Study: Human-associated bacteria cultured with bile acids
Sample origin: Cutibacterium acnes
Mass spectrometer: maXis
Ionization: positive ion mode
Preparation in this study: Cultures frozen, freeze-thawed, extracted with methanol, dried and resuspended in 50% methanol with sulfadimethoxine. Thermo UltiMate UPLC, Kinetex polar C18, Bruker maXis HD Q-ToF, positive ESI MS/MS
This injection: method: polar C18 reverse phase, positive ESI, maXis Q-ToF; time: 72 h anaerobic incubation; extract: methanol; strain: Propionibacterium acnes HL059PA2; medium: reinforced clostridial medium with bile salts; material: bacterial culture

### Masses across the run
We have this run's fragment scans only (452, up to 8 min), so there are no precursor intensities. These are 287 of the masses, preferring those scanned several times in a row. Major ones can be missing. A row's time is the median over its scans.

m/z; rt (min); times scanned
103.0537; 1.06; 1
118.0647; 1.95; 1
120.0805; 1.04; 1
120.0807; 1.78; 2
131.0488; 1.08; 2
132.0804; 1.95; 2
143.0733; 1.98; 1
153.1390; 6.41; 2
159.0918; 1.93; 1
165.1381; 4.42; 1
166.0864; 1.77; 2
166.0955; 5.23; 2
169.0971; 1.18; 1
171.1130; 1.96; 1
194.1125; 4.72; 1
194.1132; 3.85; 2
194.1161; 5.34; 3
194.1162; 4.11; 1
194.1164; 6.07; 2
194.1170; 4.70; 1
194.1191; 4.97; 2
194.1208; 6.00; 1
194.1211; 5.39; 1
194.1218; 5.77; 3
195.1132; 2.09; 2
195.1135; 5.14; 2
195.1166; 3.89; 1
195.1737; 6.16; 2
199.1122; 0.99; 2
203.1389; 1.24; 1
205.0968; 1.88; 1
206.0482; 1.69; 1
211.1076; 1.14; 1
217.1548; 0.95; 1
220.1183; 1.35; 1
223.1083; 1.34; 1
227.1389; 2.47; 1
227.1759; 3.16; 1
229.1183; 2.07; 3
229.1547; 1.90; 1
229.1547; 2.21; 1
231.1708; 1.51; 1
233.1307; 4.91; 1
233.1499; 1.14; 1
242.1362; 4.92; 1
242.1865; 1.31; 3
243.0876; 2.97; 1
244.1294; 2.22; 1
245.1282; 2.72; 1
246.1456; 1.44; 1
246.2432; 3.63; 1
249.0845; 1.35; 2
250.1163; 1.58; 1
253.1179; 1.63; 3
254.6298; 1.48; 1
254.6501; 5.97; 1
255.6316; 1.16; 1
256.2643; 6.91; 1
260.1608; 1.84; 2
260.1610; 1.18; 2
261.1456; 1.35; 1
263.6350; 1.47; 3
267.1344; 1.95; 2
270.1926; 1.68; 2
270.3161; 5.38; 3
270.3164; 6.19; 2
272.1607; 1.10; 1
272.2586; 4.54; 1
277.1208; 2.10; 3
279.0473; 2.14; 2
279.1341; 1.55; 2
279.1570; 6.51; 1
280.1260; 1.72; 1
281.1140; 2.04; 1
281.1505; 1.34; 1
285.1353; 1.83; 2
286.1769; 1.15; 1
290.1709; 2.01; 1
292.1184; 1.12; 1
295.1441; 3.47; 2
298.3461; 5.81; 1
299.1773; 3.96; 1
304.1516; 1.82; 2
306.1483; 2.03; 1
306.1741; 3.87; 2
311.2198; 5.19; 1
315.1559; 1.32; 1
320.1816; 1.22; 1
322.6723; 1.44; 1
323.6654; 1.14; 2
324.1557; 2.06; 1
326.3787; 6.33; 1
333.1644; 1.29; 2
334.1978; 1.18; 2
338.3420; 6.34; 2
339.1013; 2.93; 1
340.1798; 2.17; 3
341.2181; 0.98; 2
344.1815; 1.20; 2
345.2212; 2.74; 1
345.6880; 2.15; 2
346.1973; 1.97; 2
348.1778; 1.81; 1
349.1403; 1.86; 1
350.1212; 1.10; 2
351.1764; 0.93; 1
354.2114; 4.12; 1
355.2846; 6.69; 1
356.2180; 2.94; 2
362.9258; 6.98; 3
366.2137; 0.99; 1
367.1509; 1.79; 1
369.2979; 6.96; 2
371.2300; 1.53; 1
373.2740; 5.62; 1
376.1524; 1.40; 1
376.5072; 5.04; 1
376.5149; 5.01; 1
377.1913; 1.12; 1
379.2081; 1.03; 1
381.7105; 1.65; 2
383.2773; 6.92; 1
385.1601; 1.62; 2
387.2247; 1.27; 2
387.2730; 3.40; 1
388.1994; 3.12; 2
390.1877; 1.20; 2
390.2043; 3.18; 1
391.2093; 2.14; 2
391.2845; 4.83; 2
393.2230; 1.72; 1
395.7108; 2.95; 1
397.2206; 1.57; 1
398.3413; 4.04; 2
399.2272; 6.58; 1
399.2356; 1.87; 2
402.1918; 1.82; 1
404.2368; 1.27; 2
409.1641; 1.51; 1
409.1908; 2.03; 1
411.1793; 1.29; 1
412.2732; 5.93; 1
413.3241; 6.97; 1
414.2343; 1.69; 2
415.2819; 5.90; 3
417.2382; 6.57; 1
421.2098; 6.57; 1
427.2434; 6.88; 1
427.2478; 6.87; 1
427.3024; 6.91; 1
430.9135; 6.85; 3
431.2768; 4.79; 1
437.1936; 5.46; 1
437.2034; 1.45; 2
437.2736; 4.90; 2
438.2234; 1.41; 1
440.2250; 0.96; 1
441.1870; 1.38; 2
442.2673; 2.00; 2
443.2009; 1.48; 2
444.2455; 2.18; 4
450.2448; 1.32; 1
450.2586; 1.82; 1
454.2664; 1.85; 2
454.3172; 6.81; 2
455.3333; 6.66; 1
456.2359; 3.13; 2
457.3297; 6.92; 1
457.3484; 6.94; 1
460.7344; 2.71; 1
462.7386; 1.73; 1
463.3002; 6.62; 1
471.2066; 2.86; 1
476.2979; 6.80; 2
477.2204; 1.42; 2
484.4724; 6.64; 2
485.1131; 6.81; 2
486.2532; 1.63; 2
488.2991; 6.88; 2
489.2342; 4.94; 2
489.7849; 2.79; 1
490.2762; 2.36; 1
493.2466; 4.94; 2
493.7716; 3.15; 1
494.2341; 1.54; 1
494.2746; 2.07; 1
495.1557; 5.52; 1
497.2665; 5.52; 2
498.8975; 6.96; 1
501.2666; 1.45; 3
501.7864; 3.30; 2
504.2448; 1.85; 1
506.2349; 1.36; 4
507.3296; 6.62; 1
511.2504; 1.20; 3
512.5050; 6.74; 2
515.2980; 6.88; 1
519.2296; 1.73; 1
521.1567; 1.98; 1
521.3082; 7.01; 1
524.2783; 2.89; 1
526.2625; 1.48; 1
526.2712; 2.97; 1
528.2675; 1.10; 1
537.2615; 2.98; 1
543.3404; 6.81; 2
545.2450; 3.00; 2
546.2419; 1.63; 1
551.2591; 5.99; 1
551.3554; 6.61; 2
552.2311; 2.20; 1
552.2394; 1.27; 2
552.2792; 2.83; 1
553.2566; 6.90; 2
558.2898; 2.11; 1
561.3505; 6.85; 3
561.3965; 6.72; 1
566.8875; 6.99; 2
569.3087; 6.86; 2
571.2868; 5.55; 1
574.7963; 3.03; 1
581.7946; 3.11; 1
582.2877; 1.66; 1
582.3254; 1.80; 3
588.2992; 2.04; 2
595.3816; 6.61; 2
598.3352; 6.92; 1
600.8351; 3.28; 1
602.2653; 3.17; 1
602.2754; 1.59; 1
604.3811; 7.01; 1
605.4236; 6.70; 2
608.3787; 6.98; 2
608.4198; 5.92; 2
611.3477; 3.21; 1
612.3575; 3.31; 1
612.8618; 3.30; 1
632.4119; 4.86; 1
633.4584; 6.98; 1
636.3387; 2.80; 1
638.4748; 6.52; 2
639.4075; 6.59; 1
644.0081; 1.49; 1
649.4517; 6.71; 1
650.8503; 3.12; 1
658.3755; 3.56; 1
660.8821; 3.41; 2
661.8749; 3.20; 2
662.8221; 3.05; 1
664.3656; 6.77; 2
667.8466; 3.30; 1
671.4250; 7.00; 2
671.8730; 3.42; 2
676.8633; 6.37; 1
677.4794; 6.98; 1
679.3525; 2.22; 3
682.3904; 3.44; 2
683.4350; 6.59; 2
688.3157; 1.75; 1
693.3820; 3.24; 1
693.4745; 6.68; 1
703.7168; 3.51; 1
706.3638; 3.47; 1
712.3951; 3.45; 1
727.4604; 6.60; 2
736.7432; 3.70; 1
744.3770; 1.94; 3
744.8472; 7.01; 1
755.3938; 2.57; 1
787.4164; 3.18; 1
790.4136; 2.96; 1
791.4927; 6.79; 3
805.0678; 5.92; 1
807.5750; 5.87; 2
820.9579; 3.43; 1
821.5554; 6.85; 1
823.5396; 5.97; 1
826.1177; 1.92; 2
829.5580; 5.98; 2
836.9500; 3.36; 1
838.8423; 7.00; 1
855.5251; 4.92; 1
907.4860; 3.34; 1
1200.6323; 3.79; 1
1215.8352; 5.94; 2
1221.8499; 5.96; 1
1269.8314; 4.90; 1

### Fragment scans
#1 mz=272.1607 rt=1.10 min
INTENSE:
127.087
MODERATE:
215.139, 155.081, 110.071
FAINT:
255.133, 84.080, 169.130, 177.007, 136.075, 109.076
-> Fragments: 215.139 C10H19N2O3+, 127.087 C6H11N2O+. [M+H]+ of C12H21N3O4; a weak lead is Gly-Pro-Val, CC(C)C(NC(=O)C1CCCN1C(=O)CN)C(=O)O or something close to it.

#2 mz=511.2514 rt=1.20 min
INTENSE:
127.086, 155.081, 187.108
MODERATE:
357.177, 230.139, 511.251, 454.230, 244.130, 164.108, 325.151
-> Fragment formulas: 454.230 C20H32N5O7+, 357.177 C15H25N4O6+, 325.151 C14H21N4O5+, 187.108 C8H15N2O3+, 155.081 C7H11N2O2+, 127.086 C6H11N2O+. [M+H]+ of C22H34N6O8; a weak lead is CC(NC(=O)C1CCCN1C(=O)CNC(=O)C1CC(O)CN1C(=O)C1CCCN1C(=O)CN)C(=O)O or something close to it. Likely class: Polypeptides.

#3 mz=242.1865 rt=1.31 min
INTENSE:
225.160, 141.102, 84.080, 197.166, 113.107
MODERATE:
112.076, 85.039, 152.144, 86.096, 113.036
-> Fragment formulas: 225.160 C12H21N2O2+, 197.166 C11H21N2O+, 141.102 C7H13N2O+, 113.107 C6H13N2+, 112.076 C6H10NO+, 84.080 C5H10N+. Likely formula C12H23N3O2 ([M+H]+, ion C12H24N3O2+). Likely class: Carboxylic acids and derivatives.
Ranked candidates for C12H23N3O2 [M+H]+:
3-(4-aminobutyl)-6-(2-methylpropyl)piperazine-2,5-dione, CC(C)CC1NC(=O)C(CCCCN)NC1=O, p=27%
3-(4-aminobutyl)-6-[(2S)-butan-2-yl]piperazine-2,5-dione, CCC(C)C1NC(=O)C(CCCCN)NC1=O (in silico), p=8%
something else, p=65%

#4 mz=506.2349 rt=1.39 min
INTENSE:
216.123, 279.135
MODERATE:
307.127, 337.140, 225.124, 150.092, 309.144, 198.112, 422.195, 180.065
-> Fragment formulas: 279.135 C14H19N2O4+, 216.123 C10H18NO4+. Likely formula C21H35N3O11 ([M+H]+, ion C21H36N3O11+).
Ranked candidates for C21H35N3O11 [M+H]+:
CC(C)C(NCC(=O)C(O)C(O)C(O)CO)C(=O)NC(CCC(=O)O)C(=O)N1CCCC1C(=O)O (in silico), p=13%
something else, p=87%

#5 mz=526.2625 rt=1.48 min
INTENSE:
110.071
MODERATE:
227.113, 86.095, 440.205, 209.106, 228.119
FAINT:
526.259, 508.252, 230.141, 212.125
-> Fragment formulas: 440.205 C21H26N7O4+, 110.071 C5H8N3+, 86.095 C5H12N+. [M+H]+ of C22H35N7O8; a weak lead is CC(C)CC(NC(=O)CNC(=O)C(N)CCC(=O)O)C(=O)NC(Cc1cnc[nH]1)C(=O)NC(C)C(=O)O or something close to it. Likely class: Polypeptides.
Ranked candidates for C22H35N7O8 [M+H]+:
CC(C)CC(NC(=O)CNC(=O)C(N)CCC(=O)O)C(=O)NC(Cc1cnc[nH]1)C(=O)NC(C)C(=O)O, p=13%
something else, p=87%

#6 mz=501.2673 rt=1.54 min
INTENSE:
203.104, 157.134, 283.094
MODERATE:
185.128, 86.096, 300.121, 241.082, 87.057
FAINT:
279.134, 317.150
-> Likely formula C21H36N6O8 ([M+H]+, ion C21H37N6O8+). Likely class: Polypeptides.
Ranked candidates for C21H36N6O8 [M+H]+:
CC(C)CC(NC(=O)C(C)N)C(=O)NC(CC(N)=O)C(=O)N1CCCC1C(=O)NC(CO)C(=O)O (in silico), p=7%
CCC(C)C(NC(=O)C(C)N)C(=O)NC(CC(N)=O)C(=O)N1CCCC1C(=O)NC(CO)C(=O)O (in silico), p=4%
something else, p=89%

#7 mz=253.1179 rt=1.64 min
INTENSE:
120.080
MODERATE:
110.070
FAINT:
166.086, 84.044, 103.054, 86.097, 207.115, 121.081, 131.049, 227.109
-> Assigned ions: 166.086 C9H12NO2+, 120.080 C8H10N+. Likely formula C12H16N2O4 ([M+H]+, ion C12H17N2O4+). Likely class: Carboxylic acids and derivatives.

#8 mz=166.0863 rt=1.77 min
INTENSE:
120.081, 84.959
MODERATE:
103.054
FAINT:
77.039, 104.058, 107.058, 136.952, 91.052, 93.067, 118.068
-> [M+H]+ of C9H11NO2, probably Phenylalanine, NC(Cc1ccccc1)C(=O)O. A better scan would help confirm this.
Ranked candidates for C9H11NO2 [M+H]+:
Phenylalanine, NC(Cc1ccccc1)C(=O)O, p=82%
something else, p=18%

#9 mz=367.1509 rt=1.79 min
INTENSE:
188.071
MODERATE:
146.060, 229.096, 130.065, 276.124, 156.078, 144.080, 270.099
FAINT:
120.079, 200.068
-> Fragment formulas: 229.096 C13H13N2O2+, 188.071 C11H10NO2+, 146.060 C9H8NO+, 130.065 C9H8N+. [M+H]+ of C17H22N2O7; a weak lead is 1-beta-D-Glucopyranosyl-L-tryptophan, NC(Cc1cn(C2OC(CO)C(O)C(O)C2O)c2ccccc12)C(=O)O or something close to it.
Ranked candidates for C17H22N2O7 [M+H]+:
1-beta-D-Glucopyranosyl-L-tryptophan, NC(Cc1cn(C2OC(CO)C(O)C(O)C2O)c2ccccc12)C(=O)O, p=45%
something else, p=55%

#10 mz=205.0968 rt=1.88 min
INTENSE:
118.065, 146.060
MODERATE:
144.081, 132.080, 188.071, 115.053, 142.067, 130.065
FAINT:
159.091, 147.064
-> Neutral losses: H3N (ammonia) to 188.071. C11H12N2O2, seen as [M+H]+. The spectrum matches Tryptophan, NC(Cc1c[nH]c2ccccc12)C(=O)O (MSI level 2).

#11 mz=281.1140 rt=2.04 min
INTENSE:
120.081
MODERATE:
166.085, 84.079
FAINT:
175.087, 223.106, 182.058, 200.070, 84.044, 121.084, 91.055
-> Assigned ions: 166.085 C9H12NO2+, 120.081 C8H10N+. [M+H]+ of C13H16N2O5: Asp-Phe, NC(CC(=O)O)C(=O)NC(Cc1ccccc1)C(=O)O, or an isomer much like it. Likely class: Carboxylic acids and derivatives.

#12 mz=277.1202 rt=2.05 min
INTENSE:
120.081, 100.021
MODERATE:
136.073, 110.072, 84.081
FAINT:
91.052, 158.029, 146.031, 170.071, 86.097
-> Likely formula C14H16N2O4 ([M+H]+, ion C14H17N2O4+). A better scan would help confirm this.

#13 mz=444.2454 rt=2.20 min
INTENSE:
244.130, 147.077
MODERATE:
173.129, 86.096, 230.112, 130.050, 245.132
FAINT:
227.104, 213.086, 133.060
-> Fragments: 244.130 C10H18N3O4+, 173.129 C8H17N2O2+, 147.077 C5H11N2O3+, 86.096 C5H12N+. Likely formula C19H33N5O7 ([M+H]+, ion C19H34N5O7+).

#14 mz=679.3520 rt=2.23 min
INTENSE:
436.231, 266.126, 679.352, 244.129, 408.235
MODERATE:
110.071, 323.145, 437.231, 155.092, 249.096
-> Peaks explained: 266.126 C11H16N5O3+, 244.129 C10H18N3O4+. Likely formula C29H46N10O9 ([M+H]+, ion C29H47N10O9+). Likely class: Polypeptides.
Ranked candidates for C29H46N10O9 [M+H]+:
CC(C)CC(NC(=O)CNC(=O)C(CCC(N)=O)NC(=O)C(N)Cc1cnc[nH]1)C(=O)N1CCCC1C(=O)NC(CCC(N)=O)C(=O)O, p=46%
CCC(C)C(NC(=O)CNC(=O)C(CCC(N)=O)NC(=O)C(N)Cc1cnc[nH]1)C(=O)N1CCCC1C(=O)NC(CCC(N)=O)C(=O)O (in silico), p=5%
something else, p=49%

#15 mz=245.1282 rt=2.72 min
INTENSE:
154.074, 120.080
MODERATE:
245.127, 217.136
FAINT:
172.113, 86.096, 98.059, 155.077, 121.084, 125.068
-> Fragment formulas: 120.080 C8H10N+, 98.059 C5H8NO+, 86.096 C5H12N+. [M+H]+ of C14H16N2O2; probably cyclo(L-Phe-D-Pro), O=C1NC(Cc2ccccc2)C(=O)N2CCCC12 or a near isomer. Likely class: Carboxylic acids and derivatives.

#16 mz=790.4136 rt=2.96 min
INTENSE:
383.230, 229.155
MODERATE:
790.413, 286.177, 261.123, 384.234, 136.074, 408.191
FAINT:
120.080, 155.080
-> Assigned product ions: 261.123 C14H17N2O3+, 229.155 C11H21N2O3+. [M+H]+ of C41H55N7O9; probably CCC(C)C(NC(=O)C1CCCN1C(=O)CNC(=O)C1CCCN1C(=O)C(Cc1ccccc1)NC(=O)C1CCCN1C(=O)C(N)Cc1ccc(O)cc1)C(=O)O or a near isomer.

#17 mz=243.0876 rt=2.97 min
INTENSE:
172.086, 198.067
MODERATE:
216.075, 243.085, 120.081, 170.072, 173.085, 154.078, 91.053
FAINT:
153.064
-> Assigned product ions: 198.067 C11H8N3O+, 172.086 C10H10N3+. Tentatively lumichrome, Cc1cc2nc3[nH]c(=O)[nH]c(=O)c3nc2cc1C (C12H10N4O2, [M+H]+). Likely class: Pteridines and derivatives.
Ranked candidates for C12H10N4O2 [M+H]+:
lumichrome, Cc1cc2nc3[nH]c(=O)[nH]c(=O)c3nc2cc1C, p=56%
6,7-dimethyl-1H-benzo[g]pteridine-2,4-dione, Cc1ccc2nc3[nH]c(=O)[nH]c(=O)c3nc2c1C, p=4%
7,9-dimethyl-1H-benzo[g]pteridine-2,4-dione, Cc1cc(C)c2nc3[nH]c(=O)[nH]c(=O)c3nc2c1, p=3%
something else, p=37%

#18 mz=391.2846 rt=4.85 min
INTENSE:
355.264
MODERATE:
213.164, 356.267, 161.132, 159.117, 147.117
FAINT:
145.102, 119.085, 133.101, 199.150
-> Peaks explained: 355.264 C24H35O2+, 213.164 C16H21+, 161.132 C12H17+. Putatively cholic acid (C24H40O5, [M+H-H2O]+): C1CC(C(C)CCC(=O)O)C2(C)C(O)CC3C(C(O)CC4CC(O)CCC43C)C12

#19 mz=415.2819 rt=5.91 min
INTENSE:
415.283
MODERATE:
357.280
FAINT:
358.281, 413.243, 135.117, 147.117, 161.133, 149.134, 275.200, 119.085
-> Fragments: 357.280 C24H37O2+, 161.133 C12H17+, 147.117 C11H15+, 135.117 C10H15+. [M+Na]+ of C24H40O4: ChenoDeoxyCholic acid, CC(CCC(=O)O)C1CCC2C3C(O)CC4CC(O)CCC4(C)C3CCC12C, or an isomer much like it. Likely class: Steroids and steroid derivatives.

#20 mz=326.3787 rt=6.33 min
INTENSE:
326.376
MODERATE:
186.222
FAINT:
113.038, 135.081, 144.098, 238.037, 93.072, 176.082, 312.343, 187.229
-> [M]+ of C22H48N; probably Didecyl-dimethylammonium, CCCCCCCCCC[N+](C)(C)CCCCCCCCCC or a near isomer.

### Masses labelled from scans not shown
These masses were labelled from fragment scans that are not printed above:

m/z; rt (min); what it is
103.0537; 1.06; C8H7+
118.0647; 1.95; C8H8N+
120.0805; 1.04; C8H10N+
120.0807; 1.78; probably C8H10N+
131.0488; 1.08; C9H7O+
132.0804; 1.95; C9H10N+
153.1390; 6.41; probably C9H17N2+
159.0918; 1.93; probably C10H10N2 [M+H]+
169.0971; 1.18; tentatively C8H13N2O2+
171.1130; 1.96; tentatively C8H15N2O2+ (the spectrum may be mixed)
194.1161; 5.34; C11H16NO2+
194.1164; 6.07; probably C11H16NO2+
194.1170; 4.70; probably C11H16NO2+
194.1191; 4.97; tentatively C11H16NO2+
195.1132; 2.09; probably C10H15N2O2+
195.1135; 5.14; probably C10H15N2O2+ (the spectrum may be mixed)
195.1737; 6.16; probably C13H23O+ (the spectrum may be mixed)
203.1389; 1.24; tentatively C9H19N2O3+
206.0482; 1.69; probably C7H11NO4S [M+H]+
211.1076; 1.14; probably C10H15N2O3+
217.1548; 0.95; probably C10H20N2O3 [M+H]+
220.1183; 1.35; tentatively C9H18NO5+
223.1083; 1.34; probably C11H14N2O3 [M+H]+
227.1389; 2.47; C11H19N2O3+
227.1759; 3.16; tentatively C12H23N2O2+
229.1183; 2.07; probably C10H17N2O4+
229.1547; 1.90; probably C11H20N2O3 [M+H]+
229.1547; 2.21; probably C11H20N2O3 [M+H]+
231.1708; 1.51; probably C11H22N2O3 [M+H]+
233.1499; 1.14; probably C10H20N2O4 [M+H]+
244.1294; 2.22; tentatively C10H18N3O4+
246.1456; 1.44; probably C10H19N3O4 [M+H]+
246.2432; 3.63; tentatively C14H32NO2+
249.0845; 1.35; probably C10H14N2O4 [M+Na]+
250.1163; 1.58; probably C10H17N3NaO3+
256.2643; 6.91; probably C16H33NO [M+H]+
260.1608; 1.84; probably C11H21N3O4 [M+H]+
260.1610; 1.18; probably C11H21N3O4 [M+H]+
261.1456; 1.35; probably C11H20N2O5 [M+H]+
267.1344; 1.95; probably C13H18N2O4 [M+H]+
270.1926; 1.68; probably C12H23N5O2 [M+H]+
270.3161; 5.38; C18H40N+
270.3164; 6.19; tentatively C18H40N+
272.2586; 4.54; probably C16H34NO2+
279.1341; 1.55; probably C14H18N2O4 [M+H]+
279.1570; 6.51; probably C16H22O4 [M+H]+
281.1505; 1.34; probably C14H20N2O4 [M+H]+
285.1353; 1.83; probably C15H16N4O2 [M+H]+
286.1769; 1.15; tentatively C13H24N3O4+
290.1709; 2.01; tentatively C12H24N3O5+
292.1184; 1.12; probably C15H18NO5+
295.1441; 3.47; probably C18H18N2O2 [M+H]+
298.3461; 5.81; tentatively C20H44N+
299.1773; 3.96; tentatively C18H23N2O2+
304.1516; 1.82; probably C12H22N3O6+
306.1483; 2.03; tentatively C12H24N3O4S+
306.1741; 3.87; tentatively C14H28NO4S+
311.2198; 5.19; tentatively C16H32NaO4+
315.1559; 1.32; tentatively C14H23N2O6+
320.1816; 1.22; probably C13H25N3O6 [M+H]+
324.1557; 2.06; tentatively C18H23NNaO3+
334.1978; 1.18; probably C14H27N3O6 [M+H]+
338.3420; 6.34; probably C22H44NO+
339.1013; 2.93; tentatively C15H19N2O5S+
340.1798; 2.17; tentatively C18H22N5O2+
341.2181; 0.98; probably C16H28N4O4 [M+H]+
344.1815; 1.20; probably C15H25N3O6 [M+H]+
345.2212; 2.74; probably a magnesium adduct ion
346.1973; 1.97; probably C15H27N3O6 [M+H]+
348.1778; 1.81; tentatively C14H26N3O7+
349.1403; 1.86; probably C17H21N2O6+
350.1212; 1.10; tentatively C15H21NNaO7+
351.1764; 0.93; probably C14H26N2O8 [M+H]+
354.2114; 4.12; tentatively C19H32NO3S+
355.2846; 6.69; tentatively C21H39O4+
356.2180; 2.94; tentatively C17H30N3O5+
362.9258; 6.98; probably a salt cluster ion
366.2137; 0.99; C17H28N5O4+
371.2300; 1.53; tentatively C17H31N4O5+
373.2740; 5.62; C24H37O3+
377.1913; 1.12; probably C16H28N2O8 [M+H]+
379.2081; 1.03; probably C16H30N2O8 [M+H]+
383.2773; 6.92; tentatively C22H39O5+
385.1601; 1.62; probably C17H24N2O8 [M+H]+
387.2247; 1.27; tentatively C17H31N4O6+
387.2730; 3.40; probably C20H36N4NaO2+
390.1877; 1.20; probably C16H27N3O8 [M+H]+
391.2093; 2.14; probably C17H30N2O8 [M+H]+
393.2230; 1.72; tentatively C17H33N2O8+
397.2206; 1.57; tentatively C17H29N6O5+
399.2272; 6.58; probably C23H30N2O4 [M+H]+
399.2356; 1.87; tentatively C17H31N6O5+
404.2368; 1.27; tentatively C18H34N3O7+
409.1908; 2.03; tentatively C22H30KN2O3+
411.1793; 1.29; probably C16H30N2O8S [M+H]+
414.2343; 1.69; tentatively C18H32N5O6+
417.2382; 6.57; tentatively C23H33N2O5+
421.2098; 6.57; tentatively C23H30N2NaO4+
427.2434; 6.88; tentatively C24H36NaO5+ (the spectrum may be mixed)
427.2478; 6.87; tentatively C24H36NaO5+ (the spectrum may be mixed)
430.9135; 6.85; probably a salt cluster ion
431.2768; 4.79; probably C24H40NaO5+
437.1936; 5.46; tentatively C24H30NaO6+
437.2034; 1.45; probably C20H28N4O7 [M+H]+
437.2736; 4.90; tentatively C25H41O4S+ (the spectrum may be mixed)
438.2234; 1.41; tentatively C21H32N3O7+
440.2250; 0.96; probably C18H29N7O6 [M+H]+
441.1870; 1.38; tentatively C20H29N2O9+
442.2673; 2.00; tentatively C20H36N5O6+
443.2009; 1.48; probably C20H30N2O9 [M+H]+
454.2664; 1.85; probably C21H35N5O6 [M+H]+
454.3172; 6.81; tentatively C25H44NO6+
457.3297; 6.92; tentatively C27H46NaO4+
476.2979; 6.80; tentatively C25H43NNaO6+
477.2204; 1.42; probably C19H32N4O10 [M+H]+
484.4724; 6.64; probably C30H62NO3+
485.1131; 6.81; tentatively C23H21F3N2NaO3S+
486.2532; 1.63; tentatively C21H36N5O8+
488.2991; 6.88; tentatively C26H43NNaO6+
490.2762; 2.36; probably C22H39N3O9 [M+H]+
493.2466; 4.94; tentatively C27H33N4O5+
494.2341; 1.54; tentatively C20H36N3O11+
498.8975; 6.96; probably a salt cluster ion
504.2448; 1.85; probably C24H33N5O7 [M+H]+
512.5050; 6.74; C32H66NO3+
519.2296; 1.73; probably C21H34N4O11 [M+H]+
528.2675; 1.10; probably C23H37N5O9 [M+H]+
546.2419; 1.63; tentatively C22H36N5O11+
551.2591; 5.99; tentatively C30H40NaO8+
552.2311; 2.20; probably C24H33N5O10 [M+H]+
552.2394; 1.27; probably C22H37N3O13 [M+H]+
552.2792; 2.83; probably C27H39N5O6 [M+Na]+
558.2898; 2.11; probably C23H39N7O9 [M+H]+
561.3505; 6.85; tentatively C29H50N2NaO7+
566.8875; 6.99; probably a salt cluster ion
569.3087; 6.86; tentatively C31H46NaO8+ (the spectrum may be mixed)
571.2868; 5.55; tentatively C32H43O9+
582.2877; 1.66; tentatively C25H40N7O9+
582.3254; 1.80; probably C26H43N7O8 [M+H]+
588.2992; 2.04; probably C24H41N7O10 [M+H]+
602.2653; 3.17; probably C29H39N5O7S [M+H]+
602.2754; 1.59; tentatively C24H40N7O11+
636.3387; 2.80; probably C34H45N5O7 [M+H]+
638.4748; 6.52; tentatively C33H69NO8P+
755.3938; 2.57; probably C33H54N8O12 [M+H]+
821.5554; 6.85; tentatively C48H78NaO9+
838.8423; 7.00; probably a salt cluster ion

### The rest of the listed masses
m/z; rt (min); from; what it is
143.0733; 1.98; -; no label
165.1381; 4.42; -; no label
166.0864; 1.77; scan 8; likely Phenylalanine, C9H11NO2 [M+H]+
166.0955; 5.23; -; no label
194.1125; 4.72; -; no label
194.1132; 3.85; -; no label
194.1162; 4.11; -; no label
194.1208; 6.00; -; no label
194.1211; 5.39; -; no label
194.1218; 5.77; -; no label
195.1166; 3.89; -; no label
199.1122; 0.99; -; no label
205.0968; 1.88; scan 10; putatively Tryptophan, C11H12N2O2 [M+H]+
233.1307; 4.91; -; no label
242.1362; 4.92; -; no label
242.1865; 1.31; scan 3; probably C12H23N3O2 [M+H]+
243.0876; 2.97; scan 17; tentatively lumichrome, C12H10N4O2 [M+H]+
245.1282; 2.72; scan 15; likely cyclo(L-Phe-D-Pro) or an isomer, C14H16N2O2 [M+H]+
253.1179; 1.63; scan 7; probably C12H16N2O4 [M+H]+
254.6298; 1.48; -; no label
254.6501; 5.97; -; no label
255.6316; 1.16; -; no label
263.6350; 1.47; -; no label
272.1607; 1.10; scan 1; tentatively Gly-Pro-Val or an isomer, C12H21N3O4 [M+H]+
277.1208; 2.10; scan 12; probably C14H16N2O4 [M+H]+
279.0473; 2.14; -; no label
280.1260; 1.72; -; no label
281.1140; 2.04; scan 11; Asp-Phe or an isomer, C13H16N2O5 [M+H]+
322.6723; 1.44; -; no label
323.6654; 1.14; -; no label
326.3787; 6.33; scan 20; likely Didecyl-dimethylammonium or an isomer, C22H48N [M]+, usually a lab contaminant
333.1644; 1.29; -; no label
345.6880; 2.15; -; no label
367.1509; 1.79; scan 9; tentatively 1-beta-D-Glucopyranosyl-L-tryptophan or an isomer, C17H22N2O7 [M+H]+
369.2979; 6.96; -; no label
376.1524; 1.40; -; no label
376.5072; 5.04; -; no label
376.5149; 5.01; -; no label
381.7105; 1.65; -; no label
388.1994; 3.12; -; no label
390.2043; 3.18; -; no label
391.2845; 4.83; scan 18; putatively cholic acid, C24H40O5 [M+H-H2O]+
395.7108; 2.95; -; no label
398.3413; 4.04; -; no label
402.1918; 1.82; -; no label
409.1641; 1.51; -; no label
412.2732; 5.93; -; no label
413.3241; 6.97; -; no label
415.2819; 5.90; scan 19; ChenoDeoxyCholic acid or an isomer, C24H40O4 [M+Na]+
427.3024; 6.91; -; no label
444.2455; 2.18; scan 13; probably C19H33N5O7 [M+H]+
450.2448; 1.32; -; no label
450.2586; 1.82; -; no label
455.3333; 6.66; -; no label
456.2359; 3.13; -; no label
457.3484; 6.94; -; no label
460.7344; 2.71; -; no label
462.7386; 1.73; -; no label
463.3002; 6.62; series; probably a PEG-type polymer or detergent, one of a series with steps of C2H4O
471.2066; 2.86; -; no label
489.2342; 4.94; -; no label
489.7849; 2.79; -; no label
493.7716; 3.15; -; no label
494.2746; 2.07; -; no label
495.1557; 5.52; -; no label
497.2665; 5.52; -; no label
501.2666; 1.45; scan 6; probably C21H36N6O8 [M+H]+
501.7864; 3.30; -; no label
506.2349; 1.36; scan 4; probably C21H35N3O11 [M+H]+
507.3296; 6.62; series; probably a PEG-type polymer or detergent, one of a series with steps of C2H4O
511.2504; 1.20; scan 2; tentatively CC(NC(=O)C1CCCN1C(=O)CNC(=O)C1CC(O)CN1C(=O)C1CCCN1C(=O)CN)C(=O)O or an isomer, C22H34N6O8 [M+H]+
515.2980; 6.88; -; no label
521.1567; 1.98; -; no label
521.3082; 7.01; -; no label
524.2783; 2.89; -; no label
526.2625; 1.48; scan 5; tentatively CC(C)CC(NC(=O)CNC(=O)C(N)CCC(=O)O)C(=O)NC(Cc1cnc[nH]1)C(=O)NC(C)C(=O)O or an isomer, C22H35N7O8 [M+H]+
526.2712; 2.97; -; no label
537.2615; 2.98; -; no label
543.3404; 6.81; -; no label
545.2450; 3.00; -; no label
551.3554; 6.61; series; probably a PEG-type polymer or detergent, one of a series with steps of C2H4O
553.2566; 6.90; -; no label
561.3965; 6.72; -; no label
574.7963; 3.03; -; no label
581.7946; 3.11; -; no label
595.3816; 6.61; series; probably a PEG-type polymer or detergent, one of a series with steps of C2H4O
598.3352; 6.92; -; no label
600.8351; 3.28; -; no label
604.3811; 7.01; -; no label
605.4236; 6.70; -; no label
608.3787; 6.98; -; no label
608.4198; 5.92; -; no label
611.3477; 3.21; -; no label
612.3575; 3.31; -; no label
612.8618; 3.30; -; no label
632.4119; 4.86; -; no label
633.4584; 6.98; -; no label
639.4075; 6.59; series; probably a PEG-type polymer or detergent, one of a series with steps of C2H4O
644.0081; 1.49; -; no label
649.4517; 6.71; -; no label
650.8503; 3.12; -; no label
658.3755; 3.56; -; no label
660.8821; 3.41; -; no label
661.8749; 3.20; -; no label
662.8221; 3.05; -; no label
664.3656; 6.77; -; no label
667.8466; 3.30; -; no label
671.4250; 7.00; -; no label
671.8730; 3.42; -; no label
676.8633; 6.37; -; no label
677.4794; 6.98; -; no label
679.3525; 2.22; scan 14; probably C29H46N10O9 [M+H]+
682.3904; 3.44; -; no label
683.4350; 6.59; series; probably a PEG-type polymer or detergent, one of a series with steps of C2H4O
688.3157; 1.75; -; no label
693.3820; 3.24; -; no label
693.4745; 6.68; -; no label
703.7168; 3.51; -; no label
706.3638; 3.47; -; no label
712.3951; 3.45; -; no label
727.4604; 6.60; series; probably a PEG-type polymer or detergent, one of a series with steps of C2H4O
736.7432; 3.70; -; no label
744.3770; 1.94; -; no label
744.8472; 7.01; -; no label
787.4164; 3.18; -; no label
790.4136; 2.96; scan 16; likely CCC(C)C(NC(=O)C1CCCN1C(=O)CNC(=O)C1CCCN1C(=O)C(Cc1ccccc1)NC(=O)C1CCCN1C(=O)C(N)Cc1ccc(O)cc1)C(=O)O or an isomer, C41H55N7O9 [M+H]+
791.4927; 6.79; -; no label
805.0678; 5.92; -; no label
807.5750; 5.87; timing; probably [2M+Na]+ of the molecule that gives 415.2819 (ChenoDeoxyCholic acid or an isomer)
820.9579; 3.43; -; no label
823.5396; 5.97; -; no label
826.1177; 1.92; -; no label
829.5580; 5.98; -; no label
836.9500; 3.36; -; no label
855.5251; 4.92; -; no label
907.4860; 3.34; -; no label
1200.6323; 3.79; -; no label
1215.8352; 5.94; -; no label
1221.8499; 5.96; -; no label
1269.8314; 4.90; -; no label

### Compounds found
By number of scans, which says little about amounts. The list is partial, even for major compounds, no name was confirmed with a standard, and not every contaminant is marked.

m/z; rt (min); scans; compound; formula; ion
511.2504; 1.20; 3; tentatively CC(NC(=O)C1CCCN1C(=O)CNC(=O)C1CC(O)CN1C(=O)C1CCCN1C(=O)CN)C(=O)O or an isomer; C22H34N6O8; [M+H]+
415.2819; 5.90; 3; ChenoDeoxyCholic acid or an isomer; C24H40O4; [M+Na]+
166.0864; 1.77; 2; likely Phenylalanine; C9H11NO2; [M+H]+
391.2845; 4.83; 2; putatively cholic acid; C24H40O5; [M+H-H2O]+
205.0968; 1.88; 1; putatively Tryptophan; C11H12N2O2; [M+H]+
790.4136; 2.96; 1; likely CCC(C)C(NC(=O)C1CCCN1C(=O)CNC(=O)C1CCCN1C(=O)C(Cc1ccccc1)NC(=O)C1CCCN1C(=O)C(N)Cc1ccc(O)cc1)C(=O)O or an isomer; C41H55N7O9; [M+H]+
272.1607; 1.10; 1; tentatively Gly-Pro-Val or an isomer; C12H21N3O4; [M+H]+
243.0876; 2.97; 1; tentatively lumichrome; C12H10N4O2; [M+H]+
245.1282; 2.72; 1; likely cyclo(L-Phe-D-Pro) or an isomer; C14H16N2O2; [M+H]+
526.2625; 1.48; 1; tentatively CC(C)CC(NC(=O)CNC(=O)C(N)CCC(=O)O)C(=O)NC(Cc1cnc[nH]1)C(=O)NC(C)C(=O)O or an isomer; C22H35N7O8; [M+H]+
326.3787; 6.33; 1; likely Didecyl-dimethylammonium or an isomer, usually a lab contaminant; C22H48N; [M]+
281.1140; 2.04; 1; Asp-Phe or an isomer; C13H16N2O5; [M+H]+
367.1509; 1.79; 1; tentatively 1-beta-D-Glucopyranosyl-L-tryptophan or an isomer; C17H22N2O7; [M+H]+